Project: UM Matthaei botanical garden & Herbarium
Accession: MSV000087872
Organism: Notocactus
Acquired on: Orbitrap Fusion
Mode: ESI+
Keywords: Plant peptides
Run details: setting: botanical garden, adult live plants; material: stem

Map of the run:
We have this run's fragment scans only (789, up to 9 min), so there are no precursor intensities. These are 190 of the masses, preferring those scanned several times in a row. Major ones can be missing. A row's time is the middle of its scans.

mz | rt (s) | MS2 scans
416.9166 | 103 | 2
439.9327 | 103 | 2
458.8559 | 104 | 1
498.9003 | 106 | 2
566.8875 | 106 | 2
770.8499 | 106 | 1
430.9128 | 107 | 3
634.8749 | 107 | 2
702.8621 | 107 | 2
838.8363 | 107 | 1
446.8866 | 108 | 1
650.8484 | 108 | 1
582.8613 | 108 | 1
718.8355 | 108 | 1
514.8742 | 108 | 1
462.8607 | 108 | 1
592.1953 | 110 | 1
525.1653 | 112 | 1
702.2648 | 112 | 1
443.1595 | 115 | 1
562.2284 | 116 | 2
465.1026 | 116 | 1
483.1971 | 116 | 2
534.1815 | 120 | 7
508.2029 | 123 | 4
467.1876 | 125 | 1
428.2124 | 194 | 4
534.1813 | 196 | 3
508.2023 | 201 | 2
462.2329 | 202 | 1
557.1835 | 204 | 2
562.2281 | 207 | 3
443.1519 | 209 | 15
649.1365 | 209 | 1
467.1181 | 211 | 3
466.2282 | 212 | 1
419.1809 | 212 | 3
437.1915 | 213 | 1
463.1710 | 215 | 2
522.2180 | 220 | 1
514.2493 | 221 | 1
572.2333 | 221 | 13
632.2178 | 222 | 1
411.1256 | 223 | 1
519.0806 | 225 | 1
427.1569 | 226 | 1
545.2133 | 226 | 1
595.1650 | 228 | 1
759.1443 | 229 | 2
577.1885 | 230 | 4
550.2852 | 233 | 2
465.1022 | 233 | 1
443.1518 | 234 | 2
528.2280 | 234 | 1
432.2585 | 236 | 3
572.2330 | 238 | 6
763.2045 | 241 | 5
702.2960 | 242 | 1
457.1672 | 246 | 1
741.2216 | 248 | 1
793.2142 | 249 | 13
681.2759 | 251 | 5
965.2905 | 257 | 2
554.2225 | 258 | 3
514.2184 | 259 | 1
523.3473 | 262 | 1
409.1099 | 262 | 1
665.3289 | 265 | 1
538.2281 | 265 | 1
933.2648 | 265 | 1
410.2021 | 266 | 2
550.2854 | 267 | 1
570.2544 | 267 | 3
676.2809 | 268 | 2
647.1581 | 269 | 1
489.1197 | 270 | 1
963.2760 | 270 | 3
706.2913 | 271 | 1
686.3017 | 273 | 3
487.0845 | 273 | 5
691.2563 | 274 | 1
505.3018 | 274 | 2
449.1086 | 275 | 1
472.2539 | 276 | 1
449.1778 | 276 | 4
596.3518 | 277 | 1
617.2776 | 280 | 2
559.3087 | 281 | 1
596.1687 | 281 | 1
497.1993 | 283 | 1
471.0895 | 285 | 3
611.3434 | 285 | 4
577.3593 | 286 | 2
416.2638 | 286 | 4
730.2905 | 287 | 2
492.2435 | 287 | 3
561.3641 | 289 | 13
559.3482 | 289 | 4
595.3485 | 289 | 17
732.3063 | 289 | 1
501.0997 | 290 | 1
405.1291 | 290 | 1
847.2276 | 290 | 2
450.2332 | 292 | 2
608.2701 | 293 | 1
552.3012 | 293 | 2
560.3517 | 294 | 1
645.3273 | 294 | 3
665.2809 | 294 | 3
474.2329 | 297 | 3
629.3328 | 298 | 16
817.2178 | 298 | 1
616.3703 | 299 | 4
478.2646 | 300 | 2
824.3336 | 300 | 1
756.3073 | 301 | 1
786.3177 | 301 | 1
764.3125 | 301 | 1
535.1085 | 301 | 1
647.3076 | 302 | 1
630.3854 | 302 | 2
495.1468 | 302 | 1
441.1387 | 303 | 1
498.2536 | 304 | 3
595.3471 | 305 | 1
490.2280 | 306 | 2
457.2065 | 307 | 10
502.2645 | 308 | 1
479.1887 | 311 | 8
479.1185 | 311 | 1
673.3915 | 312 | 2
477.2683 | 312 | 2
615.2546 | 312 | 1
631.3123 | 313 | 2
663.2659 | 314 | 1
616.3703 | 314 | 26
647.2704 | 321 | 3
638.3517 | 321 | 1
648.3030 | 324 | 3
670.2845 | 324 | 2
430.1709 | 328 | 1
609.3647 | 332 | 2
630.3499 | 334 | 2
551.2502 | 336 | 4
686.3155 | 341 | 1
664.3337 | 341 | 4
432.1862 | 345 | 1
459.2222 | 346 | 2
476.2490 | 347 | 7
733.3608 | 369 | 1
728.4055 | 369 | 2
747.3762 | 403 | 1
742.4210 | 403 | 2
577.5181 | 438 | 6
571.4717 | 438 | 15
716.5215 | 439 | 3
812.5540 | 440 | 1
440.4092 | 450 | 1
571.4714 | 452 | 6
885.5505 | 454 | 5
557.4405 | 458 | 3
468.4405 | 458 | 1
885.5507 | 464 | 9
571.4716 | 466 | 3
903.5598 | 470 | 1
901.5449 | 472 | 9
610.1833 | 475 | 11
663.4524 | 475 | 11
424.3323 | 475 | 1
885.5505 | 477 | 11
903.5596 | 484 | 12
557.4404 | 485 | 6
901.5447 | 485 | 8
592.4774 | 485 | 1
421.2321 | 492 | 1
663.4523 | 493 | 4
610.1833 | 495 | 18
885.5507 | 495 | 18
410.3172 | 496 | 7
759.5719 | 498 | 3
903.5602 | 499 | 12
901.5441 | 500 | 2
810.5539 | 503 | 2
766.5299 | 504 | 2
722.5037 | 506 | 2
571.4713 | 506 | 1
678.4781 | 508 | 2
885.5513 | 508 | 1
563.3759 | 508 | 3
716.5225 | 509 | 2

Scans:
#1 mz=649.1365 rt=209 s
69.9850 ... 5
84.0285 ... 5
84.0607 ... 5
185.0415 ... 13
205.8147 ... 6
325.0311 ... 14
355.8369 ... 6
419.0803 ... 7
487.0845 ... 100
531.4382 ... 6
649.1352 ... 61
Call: [M+Na]+ of C27H30O17; a weak lead is q-Gal-glu, O=c1c(OC2OC(CO)C(O)C(O)C2O)c(-c2ccc(O)c(O)c2)oc2cc(OC3OC(CO)C(O)C(O)C3O)cc(O)c12 or something close to it.
Annotated peaks:
  649.1352: C27H30NaO17+ precursor
  487.0845: C21H20NaO12+
  325.0311: C15H10NaO7+
  185.0415: C6H10NaO5+

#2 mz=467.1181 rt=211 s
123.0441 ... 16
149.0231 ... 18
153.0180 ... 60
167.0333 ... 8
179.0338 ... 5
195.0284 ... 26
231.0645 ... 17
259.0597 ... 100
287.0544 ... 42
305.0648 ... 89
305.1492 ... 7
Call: Putatively Taxifolin 7-glucoside (C21H22O12, [M+H]+): O=C1c2c(O)cc(OC3OC(CO)C(O)C(O)C3O)cc2OC(c2ccc(O)c(O)c2)C1O A positional isomer or stereoisomer could give the same spectrum.
Annotated peaks:
  305.0648: C15H13O7+
  287.0544: C15H11O6+
  259.0597: C14H11O5+
  231.0645: C13H11O4+
  195.0284: C9H7O5+
  153.0180: C7H5O4+
  149.0231: C8H5O3+
  123.0441: C7H7O2+

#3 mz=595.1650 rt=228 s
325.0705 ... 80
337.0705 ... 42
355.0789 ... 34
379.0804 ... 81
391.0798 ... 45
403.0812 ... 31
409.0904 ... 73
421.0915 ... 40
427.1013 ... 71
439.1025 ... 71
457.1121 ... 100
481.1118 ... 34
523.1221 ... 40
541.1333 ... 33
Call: Vicenin 2, C27H30O15, [M+H]+, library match (level 2). SMILES O=c1cc(-c2ccc(O)cc2)oc2c(C3OC(CO)C(O)C(O)C3O)c(O)c(C3OC(CO)C(O)C(O)C3O)c(O)c12.
Annotated peaks:
  541.1333: C27H25O12+
  523.1221: C27H23O11+
  481.1118: C25H21O10+
  457.1121: C23H21O10+
  427.1013: C22H19O9+
  337.0705: C19H13O6+
  325.0705: C18H13O6+

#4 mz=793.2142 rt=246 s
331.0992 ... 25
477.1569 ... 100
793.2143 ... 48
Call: [M+Na]+ of C34H42O20: Typhaneoside, COc1cc(-c2oc3cc(O)cc(O)c3c(=O)c2OC2OC(COC3OC(C)C(O)C(O)C3O)C(O)C(O)C2OC2OC(C)C(O)C(O)C2O)ccc1O, or an isomer much like it. Class: Flavonoids.
Annotated peaks:
  793.2143: C34H42NaO20+ precursor
  331.0992: C12H20NaO9+

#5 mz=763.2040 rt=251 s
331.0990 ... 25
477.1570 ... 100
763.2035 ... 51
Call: [M+Na]+ of C33H40O19: Clitorin, CC1OC(OCC2OC(Oc3c(-c4ccc(O)cc4)oc4cc(O)cc(O)c4c3=O)C(OC3OC(C)C(O)C(O)C3O)C(O)C2O)C(O)C(O)C1O, or an isomer much like it. Class: Flavonoids.
Ranked candidates for C33H40O19 [M+Na]+:
  Clitorin, CC1OC(OCC2OC(Oc3c(-c4ccc(O)cc4)oc4cc(O)cc(O)c4c3=O)C(OC3OC(C)C(O)C(O)C3O)C(O)C2O)C(O)C(O)C1O: 0.22
  CC1OC(OCC2OC(Oc3c(-c4ccc(O)cc4)oc4cc(O)cc(O)c4c3=O)C(O)C(OC3OC(C)C(O)C(O)C3O)C2O)C(O)C(O)C1O: 0.09
  something else: 0.69
Annotated peaks:
  763.2035: C33H40NaO19+ precursor
  331.0990: C12H20NaO9+

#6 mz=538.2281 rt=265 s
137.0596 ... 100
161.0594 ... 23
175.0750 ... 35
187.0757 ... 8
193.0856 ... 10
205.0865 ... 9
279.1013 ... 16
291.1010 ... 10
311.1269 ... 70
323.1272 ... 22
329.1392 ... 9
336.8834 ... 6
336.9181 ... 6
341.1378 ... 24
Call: C26H32O11, [M+NH4]+: Dehydrodiconiferyl alcohol 4-O-beta-D-glucopyranoside or an isomer (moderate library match). COc1cc(C2Oc3c(OC)cc(C=CCO)cc3C2CO)ccc1OC1OC(CO)C(O)C(O)C1O.
Annotated peaks:
  341.1378: C20H21O5+
  329.1392: C19H21O5+
  311.1269: C19H19O4+
  291.1010: C19H15O3+
  279.1013: C18H15O3+
  205.0865: C12H13O3+
  193.0856: C11H13O3+
  187.0757: C12H11O2+
  175.0750: C11H11O2+
  161.0594: C10H9O2+
  137.0596: C8H9O2+

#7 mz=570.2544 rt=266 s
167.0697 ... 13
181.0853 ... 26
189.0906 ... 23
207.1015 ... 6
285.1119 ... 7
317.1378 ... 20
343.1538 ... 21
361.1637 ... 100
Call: [M+NH4]+ of C27H36O12; a weak lead is COc1cc(C2Oc3c(OC)cc(CCCO)cc3C2COC2OC(CO)C(O)C(O)C2O)cc(OC)c1O or something close to it.
Annotated peaks:
  361.1637: C20H25O6+
  343.1538: C20H23O5+
  317.1378: C18H21O5+
  285.1119: C17H17O4+
  207.1015: C12H15O3+
  189.0906: C12H13O2+
  181.0853: C10H13O3+
  167.0697: C9H11O3+

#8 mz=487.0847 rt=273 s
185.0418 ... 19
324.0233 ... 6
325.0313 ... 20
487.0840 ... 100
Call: [M+Na]+ of C21H20O12; a weak lead is Hyperoside, O=c1c(OC2OC(CO)C(O)C(O)C2O)c(-c2ccc(O)c(O)c2)oc2cc(O)cc(O)c12 or something close to it.
Annotated peaks:
  487.0840: C21H20NaO12+ precursor
  325.0313: C15H10NaO7+
  324.0233: C15H9NaO7+•
  185.0418: C6H10NaO5+

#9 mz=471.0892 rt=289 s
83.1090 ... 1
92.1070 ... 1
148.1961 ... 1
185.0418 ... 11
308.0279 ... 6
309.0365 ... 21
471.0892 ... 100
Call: Likely Kaempferol-3-O-glucoside, O=c1c(OC2OC(CO)C(O)C(O)C2O)c(-c2ccc(O)cc2)oc2cc(O)cc(O)c12 or a close isomer (C21H20O11, [M+Na]+).
Annotated peaks:
  471.0892: C21H20NaO11+ precursor
  309.0365: C15H10NaO6+
  308.0279: C15H9NaO6+•
  185.0418: C6H10NaO5+

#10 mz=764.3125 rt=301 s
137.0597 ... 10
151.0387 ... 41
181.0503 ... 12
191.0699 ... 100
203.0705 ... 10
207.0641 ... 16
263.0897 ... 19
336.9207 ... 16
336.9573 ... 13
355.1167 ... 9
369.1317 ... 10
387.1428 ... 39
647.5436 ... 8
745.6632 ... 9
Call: [M+NH4]+ of C37H46O16; a weak lead is COc1cc(C2OC(c3cc(OC)c(OC(CO)C(O)c4ccc(OC5OC(CO)C(O)C(O)C5O)c(OC)c4)c(OC)c3)C3COCC23)ccc1O or something close to it.
Annotated peaks:
  387.1428: C21H23O7+
  369.1317: C21H21O6+
  355.1167: C20H19O6+
  203.0705: C12H11O3+
  191.0699: C11H11O3+
  181.0503: C9H9O4+
  151.0387: C8H7O3+
  137.0597: C8H9O2+

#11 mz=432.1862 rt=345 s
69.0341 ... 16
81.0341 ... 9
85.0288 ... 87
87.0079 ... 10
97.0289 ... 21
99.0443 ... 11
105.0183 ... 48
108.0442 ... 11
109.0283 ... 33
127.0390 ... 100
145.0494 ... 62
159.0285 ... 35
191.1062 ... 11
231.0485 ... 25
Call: Level 2: C19H26O10 | [M+NH4]+ | Cc1cc(OC2OC(COC(=O)CC(=O)O)C(O)C(O)C2O)c(C(C)C)cc1O No standard was run, so an isomer is possible.
Annotated peaks:
  191.1062: C12H15O2+
  159.0285: C6H7O5+
  145.0494: C6H9O4+
  127.0390: C6H7O3+
  109.0283: C6H5O2+
  108.0442: C6H6NO+
  105.0183: C3H5O4+
  99.0443: C5H7O2+
  97.0289: C5H5O2+
  87.0079: C3H3O3+
  85.0288: C4H5O2+
  81.0341: C5H5O+
  69.0341: C4H5O+

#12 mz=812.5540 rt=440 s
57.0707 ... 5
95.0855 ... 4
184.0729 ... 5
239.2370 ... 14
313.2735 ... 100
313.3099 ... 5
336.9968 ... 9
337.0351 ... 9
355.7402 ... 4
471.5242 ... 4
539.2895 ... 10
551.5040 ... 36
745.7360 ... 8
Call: sulfoquinovosyldiacylglycerol; SQDG 16:0_16:0; C41H78O12S; [M+NH4]+.
Annotated peaks:
  551.5040: C35H67O4+
  539.2895: C25H47O10S+
  313.3099: C20H41O2+
  313.2735: C19H37O3+
  239.2370: C16H31O+
  95.0855: C7H11+
  57.0707: C4H9+

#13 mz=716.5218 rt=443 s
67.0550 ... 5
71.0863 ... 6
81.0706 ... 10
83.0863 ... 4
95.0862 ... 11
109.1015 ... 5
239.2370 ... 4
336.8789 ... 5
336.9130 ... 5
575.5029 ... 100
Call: [M+H]+ of PE 34:2, C39H74NO8P (rule-based lipid annotation).
Annotated peaks:
  575.5029: C37H67O4+
  239.2370: C16H31O+
  109.1015: C8H13+
  95.0862: C7H11+
  83.0863: C6H11+
  81.0706: C6H9+
  71.0863: C5H11+
  67.0550: C5H7+

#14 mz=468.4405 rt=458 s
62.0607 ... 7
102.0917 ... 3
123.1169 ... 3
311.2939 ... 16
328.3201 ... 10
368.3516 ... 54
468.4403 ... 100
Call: Likely CCCCCCCCCCCCCCCCCC(=O)OCCN1C(C)(C)CC(O)CC1(C)C or a close isomer (C29H57NO3, [M+H]+).
Annotated peaks:
  468.4403: C29H58NO3+ precursor
  368.3516: C23H46NO2+
  328.3201: C20H42NO2+
  311.2939: C20H39O2+
  123.1169: C9H15+
  102.0917: C5H12NO+
  62.0607: C2H8NO+

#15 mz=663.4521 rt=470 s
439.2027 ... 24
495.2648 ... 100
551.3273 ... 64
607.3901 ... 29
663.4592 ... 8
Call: Putatively Tris(2,4-di-tert-butylphenyl)phosphate (C42H63O4P, [M+H]+): CC(C)(C)c1ccc(OP(=O)(Oc2ccc(C(C)(C)C)cc2C(C)(C)C)Oc2ccc(C(C)(C)C)cc2C(C)(C)C)c(C(C)(C)C)c1.
Annotated peaks:
  663.4592: C42H64O4P+ precursor
  607.3901: C38H56O4P+
  551.3273: C34H48O4P+
  495.2648: C30H40O4P+
  439.2027: C26H32O4P+

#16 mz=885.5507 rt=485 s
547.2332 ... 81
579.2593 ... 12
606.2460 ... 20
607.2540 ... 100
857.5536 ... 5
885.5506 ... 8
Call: [M+H]+ of C55H72N4O6; a weak lead is Pheophytin-b, C=Cc1c(C)c2cc3nc(c4c5[nH]c(cc6nc(cc1[nH]2)C(C=O)=C6CC)c(C)c5C(=O)C4C(=O)OC)C(CCC(=O)OCC=C(C)CCCC(C)CCCC(C)CCCC(C)C)C3C or something close to it.
Annotated peaks:
  885.5506: C55H73N4O6+ precursor
  607.2540: C35H35N4O6+
  606.2460: C35H34N4O6+•
  579.2593: C34H35N4O5+
  547.2332: C33H31N4O4+

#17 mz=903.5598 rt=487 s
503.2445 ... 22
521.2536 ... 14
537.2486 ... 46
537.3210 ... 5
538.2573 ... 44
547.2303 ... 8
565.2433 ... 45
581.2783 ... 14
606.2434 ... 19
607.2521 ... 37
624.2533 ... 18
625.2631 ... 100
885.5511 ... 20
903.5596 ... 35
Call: [M+H]+ of C55H74N4O7; a weak lead is C=Cc1c(C)c2cc3nc(c4c5nc(cc6[nH]c(cc1[nH]2)c(C)c6CC)C(C)=C5C(=O)OC4(O)C(=O)OC)C(CCC(=O)OCC=C(C)CCCC(C)CCCC(C)CCCC(C)C)C3C or something close to it.
Annotated peaks:
  903.5596: C55H75N4O7+ precursor
  885.5511: C55H73N4O6+
  625.2631: C35H37N4O7+
  581.2783: C34H37N4O5+
  565.2433: C33H33N4O5+
  537.2486: C32H33N4O4+

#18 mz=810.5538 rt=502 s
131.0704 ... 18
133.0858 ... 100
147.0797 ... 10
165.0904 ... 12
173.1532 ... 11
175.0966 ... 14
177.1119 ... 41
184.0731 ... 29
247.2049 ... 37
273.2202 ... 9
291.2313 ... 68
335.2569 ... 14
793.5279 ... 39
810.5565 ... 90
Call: [M+NH4]+ of C41H76O14; a weak lead is CCCCCCCCCc1ccc(OCCOCCOCCOCCOCCOCCOCCOCCOCCOCCOCCOCCOCCO)cc1 or something close to it.
Ranked candidates for C41H76O14 [M+NH4]+:
  CCCCCCCCCc1ccc(OCCOCCOCCOCCOCCOCCOCCOCCOCCOCCOCCOCCOCCO)cc1: 0.38
  CCC(C)CCC(CC)c1ccc(OCCOCCOCCOCCOCCOCCOCCOCCOCCOCCOCCOCCOCCO)cc1: 0.06
  CCCCCCC(C)(C)c1ccc(OCCOCCOCCOCCOCCOCCOCCOCCOCCOCCOCCOCCOCCO)cc1: 0.05
  CCCCCC(C)(CC)c1ccc(OCCOCCOCCOCCOCCOCCOCCOCCOCCOCCOCCOCCOCCO)cc1: 0.04
  something else: 0.47
Annotated peaks:
  810.5565: C41H80NO14+ precursor
  793.5279: C41H77O14+
  335.2569: C21H35O3+
  291.2313: C19H31O2+
  273.2202: C19H29O+
  247.2049: C17H27O+
  177.1119: C8H17O4+
  175.0966: C8H15O4+
  173.1532: C10H21O2+
  165.0904: C10H13O2+
  147.0797: C10H11O+
  133.0858: C6H13O3+
  131.0704: C6H11O3+

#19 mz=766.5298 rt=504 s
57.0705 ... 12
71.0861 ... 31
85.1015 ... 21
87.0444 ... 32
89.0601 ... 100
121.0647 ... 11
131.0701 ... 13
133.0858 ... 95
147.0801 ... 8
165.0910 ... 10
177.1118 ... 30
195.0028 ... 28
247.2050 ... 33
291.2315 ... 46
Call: [M+NH4]+ of C39H72O13; a weak lead is CCCCCCCCCc1ccc(OCCOCCOCCOCCOCCOCCOCCOCCOCCOCCOCCOCCO)cc1 or something close to it.
Ranked candidates for C39H72O13 [M+NH4]+:
  CCCCCCCCCc1ccc(OCCOCCOCCOCCOCCOCCOCCOCCOCCOCCOCCOCCO)cc1: 0.33
  CCCCCCC(C)(C)c1ccc(OCCOCCOCCOCCOCCOCCOCCOCCOCCOCCOCCOCCO)cc1: 0.04
  something else: 0.63
Annotated peaks:
  291.2315: C19H31O2+
  247.2050: C17H27O+
  177.1118: C8H17O4+
  165.0910: C10H13O2+
  147.0801: C10H11O+
  133.0858: C6H13O3+
  131.0701: C6H11O3+
  121.0647: C8H9O+
  89.0601: C4H9O2+
  87.0444: C4H7O2+
  85.1015: C6H13+
  71.0861: C5H11+
  57.0705: C4H9+

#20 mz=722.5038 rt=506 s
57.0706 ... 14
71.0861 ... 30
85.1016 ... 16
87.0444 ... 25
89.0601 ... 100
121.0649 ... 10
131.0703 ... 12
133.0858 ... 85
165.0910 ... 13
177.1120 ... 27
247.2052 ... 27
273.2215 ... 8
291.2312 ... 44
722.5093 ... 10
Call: [M+NH4]+ of C37H68O12; a weak lead is CCCCCCCCCc1ccc(OCCOCCOCCOCCOCCOCCOCCOCCOCCOCCOCCO)cc1 or something close to it.
Ranked candidates for C37H68O12 [M+NH4]+:
  CCCCCCCCCc1ccc(OCCOCCOCCOCCOCCOCCOCCOCCOCCOCCOCCO)cc1: 0.37
  CCCCCCC(C)(C)c1ccc(OCCOCCOCCOCCOCCOCCOCCOCCOCCOCCOCCO)cc1: 0.11
  CCC(C)CCC(CC)c1ccc(OCCOCCOCCOCCOCCOCCOCCOCCOCCOCCOCCO)cc1: 0.06
  something else: 0.46
Annotated peaks:
  722.5093: C37H72NO12+ precursor
  291.2312: C19H31O2+
  273.2215: C19H29O+
  247.2052: C17H27O+
  177.1120: C8H17O4+
  165.0910: C10H13O2+
  133.0858: C6H13O3+
  131.0703: C6H11O3+
  121.0649: C8H9O+
  89.0601: C4H9O2+
  87.0444: C4H7O2+
  85.1016: C6H13+
  71.0861: C5H11+
  57.0706: C4H9+

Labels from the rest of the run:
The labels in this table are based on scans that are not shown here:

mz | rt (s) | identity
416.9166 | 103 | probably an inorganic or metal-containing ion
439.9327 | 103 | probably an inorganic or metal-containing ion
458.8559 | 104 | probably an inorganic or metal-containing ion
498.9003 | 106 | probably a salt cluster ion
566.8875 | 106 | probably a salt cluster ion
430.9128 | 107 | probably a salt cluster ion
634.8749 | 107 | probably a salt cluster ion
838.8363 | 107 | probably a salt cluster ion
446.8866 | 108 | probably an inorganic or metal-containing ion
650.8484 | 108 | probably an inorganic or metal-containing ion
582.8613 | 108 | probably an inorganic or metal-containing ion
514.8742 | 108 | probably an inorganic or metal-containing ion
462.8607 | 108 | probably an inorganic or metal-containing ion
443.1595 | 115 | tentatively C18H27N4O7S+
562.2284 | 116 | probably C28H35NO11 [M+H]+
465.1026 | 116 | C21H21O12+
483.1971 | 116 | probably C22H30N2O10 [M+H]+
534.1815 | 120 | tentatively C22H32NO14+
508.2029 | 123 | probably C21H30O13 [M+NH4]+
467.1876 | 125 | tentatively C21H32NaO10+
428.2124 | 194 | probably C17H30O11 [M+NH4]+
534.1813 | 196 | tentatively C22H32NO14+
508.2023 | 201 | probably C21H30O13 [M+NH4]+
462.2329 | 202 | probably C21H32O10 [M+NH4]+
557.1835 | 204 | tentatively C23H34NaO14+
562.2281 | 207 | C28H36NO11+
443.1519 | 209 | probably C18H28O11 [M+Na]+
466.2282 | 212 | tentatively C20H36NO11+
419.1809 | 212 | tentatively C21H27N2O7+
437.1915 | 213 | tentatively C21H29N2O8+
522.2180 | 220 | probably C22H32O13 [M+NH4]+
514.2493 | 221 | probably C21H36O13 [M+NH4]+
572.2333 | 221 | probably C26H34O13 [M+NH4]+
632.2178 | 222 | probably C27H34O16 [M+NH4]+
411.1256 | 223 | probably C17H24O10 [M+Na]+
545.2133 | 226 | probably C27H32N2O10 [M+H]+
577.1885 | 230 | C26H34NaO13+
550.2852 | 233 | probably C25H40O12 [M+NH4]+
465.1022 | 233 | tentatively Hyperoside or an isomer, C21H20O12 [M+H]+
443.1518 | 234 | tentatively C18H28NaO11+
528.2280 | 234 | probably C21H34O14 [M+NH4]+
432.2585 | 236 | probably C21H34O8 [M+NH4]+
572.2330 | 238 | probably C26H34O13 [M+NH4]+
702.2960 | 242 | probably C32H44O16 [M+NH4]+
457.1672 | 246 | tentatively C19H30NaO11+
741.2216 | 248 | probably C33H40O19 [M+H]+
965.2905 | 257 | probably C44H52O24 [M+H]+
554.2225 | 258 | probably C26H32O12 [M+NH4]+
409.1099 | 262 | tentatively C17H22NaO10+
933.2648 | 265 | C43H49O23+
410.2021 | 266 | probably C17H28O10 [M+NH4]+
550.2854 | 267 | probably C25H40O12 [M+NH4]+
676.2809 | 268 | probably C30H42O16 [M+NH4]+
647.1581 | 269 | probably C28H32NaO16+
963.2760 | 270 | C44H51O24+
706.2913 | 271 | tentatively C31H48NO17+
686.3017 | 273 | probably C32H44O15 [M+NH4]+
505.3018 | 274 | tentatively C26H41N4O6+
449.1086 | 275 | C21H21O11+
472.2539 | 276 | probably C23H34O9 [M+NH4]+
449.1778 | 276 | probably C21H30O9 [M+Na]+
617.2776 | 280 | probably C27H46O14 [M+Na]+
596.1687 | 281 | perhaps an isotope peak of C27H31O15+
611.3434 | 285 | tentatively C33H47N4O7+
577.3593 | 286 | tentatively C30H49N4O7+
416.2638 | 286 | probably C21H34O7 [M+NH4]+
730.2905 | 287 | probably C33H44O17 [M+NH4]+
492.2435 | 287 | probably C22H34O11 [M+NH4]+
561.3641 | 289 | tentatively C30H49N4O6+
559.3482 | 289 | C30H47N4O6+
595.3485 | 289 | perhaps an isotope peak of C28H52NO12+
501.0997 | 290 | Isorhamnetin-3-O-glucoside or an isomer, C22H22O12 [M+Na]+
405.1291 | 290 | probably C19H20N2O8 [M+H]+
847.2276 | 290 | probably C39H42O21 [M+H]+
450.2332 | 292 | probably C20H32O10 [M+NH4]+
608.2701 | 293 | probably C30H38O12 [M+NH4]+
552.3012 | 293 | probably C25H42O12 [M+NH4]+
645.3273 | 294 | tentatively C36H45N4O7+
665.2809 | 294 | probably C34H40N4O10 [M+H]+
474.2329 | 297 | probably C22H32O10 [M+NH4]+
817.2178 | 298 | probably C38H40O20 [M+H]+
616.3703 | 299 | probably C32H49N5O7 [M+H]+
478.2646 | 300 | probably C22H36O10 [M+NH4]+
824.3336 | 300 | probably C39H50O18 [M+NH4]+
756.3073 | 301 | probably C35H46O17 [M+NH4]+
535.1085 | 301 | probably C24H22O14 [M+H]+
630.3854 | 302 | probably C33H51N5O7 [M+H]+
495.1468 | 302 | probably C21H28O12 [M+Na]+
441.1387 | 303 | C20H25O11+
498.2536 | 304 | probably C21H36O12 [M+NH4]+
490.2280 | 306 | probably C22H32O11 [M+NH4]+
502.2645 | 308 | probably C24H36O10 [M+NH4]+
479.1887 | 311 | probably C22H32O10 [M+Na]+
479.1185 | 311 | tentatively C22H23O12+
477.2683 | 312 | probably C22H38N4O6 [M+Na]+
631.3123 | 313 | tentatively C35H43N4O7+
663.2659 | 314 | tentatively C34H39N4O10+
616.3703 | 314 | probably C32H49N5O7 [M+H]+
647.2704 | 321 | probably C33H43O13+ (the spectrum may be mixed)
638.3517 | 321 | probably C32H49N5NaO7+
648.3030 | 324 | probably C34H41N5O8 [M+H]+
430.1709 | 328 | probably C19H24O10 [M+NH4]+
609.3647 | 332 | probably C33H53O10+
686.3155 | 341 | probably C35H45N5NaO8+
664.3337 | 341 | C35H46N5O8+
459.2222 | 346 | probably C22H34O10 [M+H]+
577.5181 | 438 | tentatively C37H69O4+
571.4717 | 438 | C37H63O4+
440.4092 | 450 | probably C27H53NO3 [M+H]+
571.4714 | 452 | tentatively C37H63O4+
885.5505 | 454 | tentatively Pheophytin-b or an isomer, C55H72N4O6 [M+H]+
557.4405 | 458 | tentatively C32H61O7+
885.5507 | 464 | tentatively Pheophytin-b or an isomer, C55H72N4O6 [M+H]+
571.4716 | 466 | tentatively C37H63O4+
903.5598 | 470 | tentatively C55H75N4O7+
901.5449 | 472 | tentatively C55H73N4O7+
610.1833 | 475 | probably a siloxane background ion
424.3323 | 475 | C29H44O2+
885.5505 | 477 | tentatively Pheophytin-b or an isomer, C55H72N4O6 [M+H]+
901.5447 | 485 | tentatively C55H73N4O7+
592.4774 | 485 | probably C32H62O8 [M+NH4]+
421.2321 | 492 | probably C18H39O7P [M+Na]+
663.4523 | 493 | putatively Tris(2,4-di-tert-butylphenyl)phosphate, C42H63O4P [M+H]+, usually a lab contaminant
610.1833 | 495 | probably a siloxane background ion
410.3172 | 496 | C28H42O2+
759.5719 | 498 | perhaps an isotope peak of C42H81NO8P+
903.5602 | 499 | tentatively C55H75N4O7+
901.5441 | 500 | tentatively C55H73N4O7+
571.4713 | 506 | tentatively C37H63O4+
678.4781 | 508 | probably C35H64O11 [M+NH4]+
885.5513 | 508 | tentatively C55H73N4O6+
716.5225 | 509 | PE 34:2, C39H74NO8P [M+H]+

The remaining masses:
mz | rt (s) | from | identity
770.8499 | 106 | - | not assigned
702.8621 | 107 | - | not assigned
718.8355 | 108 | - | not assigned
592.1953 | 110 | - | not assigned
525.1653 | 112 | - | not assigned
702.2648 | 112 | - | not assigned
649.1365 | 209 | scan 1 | tentatively q-Gal-glu or an isomer, C27H30O17 [M+Na]+
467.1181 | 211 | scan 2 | putatively Taxifolin 7-glucoside or an isomer, C21H22O12 [M+H]+
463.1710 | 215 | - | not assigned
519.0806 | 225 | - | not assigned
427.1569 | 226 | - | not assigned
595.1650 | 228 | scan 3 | putatively Vicenin 2, C27H30O15 [M+H]+
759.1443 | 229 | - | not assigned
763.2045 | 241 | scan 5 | Clitorin or an isomer, C33H40O19 [M+Na]+
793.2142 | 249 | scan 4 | Typhaneoside or an isomer, C34H42O20 [M+Na]+
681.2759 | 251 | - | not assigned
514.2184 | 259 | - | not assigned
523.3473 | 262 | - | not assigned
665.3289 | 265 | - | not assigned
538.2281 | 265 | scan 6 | tentatively Dehydrodiconiferyl alcohol 4-O-beta-D-glucopyranoside or an isomer, C26H32O11 [M+NH4]+
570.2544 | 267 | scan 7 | tentatively COc1cc(C2Oc3c(OC)cc(CCCO)cc3C2COC2OC(CO)C(O)C(O)C2O)cc(OC)c1O or an isomer, C27H36O12 [M+NH4]+
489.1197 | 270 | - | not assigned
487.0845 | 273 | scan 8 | tentatively Hyperoside or an isomer, C21H20O12 [M+Na]+
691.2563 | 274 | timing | probably [M+Na]+ of the molecule that gives 686.3017 (C32H44O15)
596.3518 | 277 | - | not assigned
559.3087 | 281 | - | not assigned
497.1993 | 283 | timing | probably [M+Na]+ of the molecule that gives 492.2435 (C22H34O11)
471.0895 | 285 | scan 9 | likely Kaempferol-3-O-glucoside or an isomer, C21H20O11 [M+Na]+
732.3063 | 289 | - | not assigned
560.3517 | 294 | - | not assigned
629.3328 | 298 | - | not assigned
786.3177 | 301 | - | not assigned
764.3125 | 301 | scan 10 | tentatively COc1cc(C2OC(c3cc(OC)c(OC(CO)C(O)c4ccc(OC5OC(CO)C(O)C(O)C5O)c(OC)c4)c(OC)c3)C3COCC23)ccc1O or an isomer, C37H46O16 [M+NH4]+
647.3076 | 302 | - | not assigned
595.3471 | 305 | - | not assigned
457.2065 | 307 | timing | probably [M+H]+ of the molecule that gives 479.1887 (C22H32O10)
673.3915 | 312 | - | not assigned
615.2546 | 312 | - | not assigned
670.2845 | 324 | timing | probably [M+Na]+ of the molecule that gives 648.3030 (C34H41N5O8)
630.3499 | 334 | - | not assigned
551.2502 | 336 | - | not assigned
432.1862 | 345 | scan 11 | putatively Cc1cc(OC2OC(COC(=O)CC(=O)O)C(O)C(O)C2O)c(C(C)C)cc1O or an isomer, C19H26O10 [M+NH4]+
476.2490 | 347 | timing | probably [M+NH4]+ of the molecule that gives 459.2222 (C22H34O10)
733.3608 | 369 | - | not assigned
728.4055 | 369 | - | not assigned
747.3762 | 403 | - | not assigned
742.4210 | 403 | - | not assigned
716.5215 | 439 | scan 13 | PE 34:2, C39H74NO8P [M+H]+
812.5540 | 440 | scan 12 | SQDG 16:0_16:0, C41H78O12S [M+NH4]+
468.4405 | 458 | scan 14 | likely CCCCCCCCCCCCCCCCCC(=O)OCCN1C(C)(C)CC(O)CC1(C)C or an isomer, C29H57NO3 [M+H]+, usually a lab contaminant
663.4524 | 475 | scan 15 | putatively Tris(2,4-di-tert-butylphenyl)phosphate, C42H63O4P [M+H]+, usually a lab contaminant
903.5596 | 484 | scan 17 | tentatively C=Cc1c(C)c2cc3nc(c4c5nc(cc6[nH]c(cc1[nH]2)c(C)c6CC)C(C)=C5C(=O)OC4(O)C(=O)OC)C(CCC(=O)OCC=C(C)CCCC(C)CCCC(C)CCCC(C)C)C3C or an isomer, C55H74N4O7 [M+H]+
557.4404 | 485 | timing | probably [M+H-H2O]+ of the molecule that gives 592.4774 (C32H62O8)
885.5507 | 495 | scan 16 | tentatively Pheophytin-b or an isomer, C55H72N4O6 [M+H]+
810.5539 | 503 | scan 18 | tentatively CCCCCCCCCc1ccc(OCCOCCOCCOCCOCCOCCOCCOCCOCCOCCOCCOCCOCCO)cc1 or an isomer, C41H76O14 [M+NH4]+, usually a lab contaminant
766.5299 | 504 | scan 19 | tentatively CCCCCCCCCc1ccc(OCCOCCOCCOCCOCCOCCOCCOCCOCCOCCOCCOCCO)cc1 or an isomer, C39H72O13 [M+NH4]+, usually a lab contaminant
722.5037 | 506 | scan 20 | tentatively CCCCCCCCCc1ccc(OCCOCCOCCOCCOCCOCCOCCOCCOCCOCCOCCO)cc1 or an isomer, C37H68O12 [M+NH4]+, usually a lab contaminant
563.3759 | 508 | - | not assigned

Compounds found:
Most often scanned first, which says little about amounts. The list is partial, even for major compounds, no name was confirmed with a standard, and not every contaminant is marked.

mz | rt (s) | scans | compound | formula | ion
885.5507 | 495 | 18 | tentatively Pheophytin-b or an isomer | C55H72N4O6 | [M+H]+
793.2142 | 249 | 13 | Typhaneoside or an isomer | C34H42O20 | [M+Na]+
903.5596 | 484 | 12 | tentatively C=Cc1c(C)c2cc3nc(c4c5nc(cc6[nH]c(cc1[nH]2)c(C)c6CC)C(C)=C5C(=O)OC4(O)C(=O)OC)C(CCC(=O)OCC=C(C)CCCC(C)CCCC(C)CCCC(C)C)C3C or an isomer | C55H74N4O7 | [M+H]+
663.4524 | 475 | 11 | putatively Tris(2,4-di-tert-butylphenyl)phosphate, usually a lab contaminant | C42H63O4P | [M+H]+
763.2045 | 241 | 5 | Clitorin or an isomer | C33H40O19 | [M+Na]+
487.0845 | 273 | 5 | tentatively Hyperoside or an isomer | C21H20O12 | [M+Na]+
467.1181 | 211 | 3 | putatively Taxifolin 7-glucoside or an isomer | C21H22O12 | [M+H]+
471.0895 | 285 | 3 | likely Kaempferol-3-O-glucoside or an isomer | C21H20O11 | [M+Na]+
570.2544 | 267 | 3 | tentatively COc1cc(C2Oc3c(OC)cc(CCCO)cc3C2COC2OC(CO)C(O)C(O)C2O)cc(OC)c1O or an isomer | C27H36O12 | [M+NH4]+
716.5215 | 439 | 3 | PE 34:2 | C39H74NO8P | [M+H]+
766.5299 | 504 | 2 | tentatively CCCCCCCCCc1ccc(OCCOCCOCCOCCOCCOCCOCCOCCOCCOCCOCCOCCO)cc1 or an isomer, usually a lab contaminant | C39H72O13 | [M+NH4]+
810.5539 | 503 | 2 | tentatively CCCCCCCCCc1ccc(OCCOCCOCCOCCOCCOCCOCCOCCOCCOCCOCCOCCOCCO)cc1 or an isomer, usually a lab contaminant | C41H76O14 | [M+NH4]+
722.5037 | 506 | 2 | tentatively CCCCCCCCCc1ccc(OCCOCCOCCOCCOCCOCCOCCOCCOCCOCCOCCO)cc1 or an isomer, usually a lab contaminant | C37H68O12 | [M+NH4]+
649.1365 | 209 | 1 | tentatively q-Gal-glu or an isomer | C27H30O17 | [M+Na]+
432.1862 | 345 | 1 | putatively Cc1cc(OC2OC(COC(=O)CC(=O)O)C(O)C(O)C2O)c(C(C)C)cc1O or an isomer | C19H26O10 | [M+NH4]+
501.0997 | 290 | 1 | Isorhamnetin-3-O-glucoside or an isomer | C22H22O12 | [M+Na]+
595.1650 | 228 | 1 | putatively Vicenin 2 | C27H30O15 | [M+H]+
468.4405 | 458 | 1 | likely CCCCCCCCCCCCCCCCCC(=O)OCCN1C(C)(C)CC(O)CC1(C)C or an isomer, usually a lab contaminant | C29H57NO3 | [M+H]+
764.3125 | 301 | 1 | tentatively COc1cc(C2OC(c3cc(OC)c(OC(CO)C(O)c4ccc(OC5OC(CO)C(O)C(O)C5O)c(OC)c4)c(OC)c3)C3COCC23)ccc1O or an isomer | C37H46O16 | [M+NH4]+
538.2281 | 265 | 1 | tentatively Dehydrodiconiferyl alcohol 4-O-beta-D-glucopyranoside or an isomer | C26H32O11 | [M+NH4]+
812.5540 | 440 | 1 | SQDG 16:0_16:0 | C41H78O12S | [M+NH4]+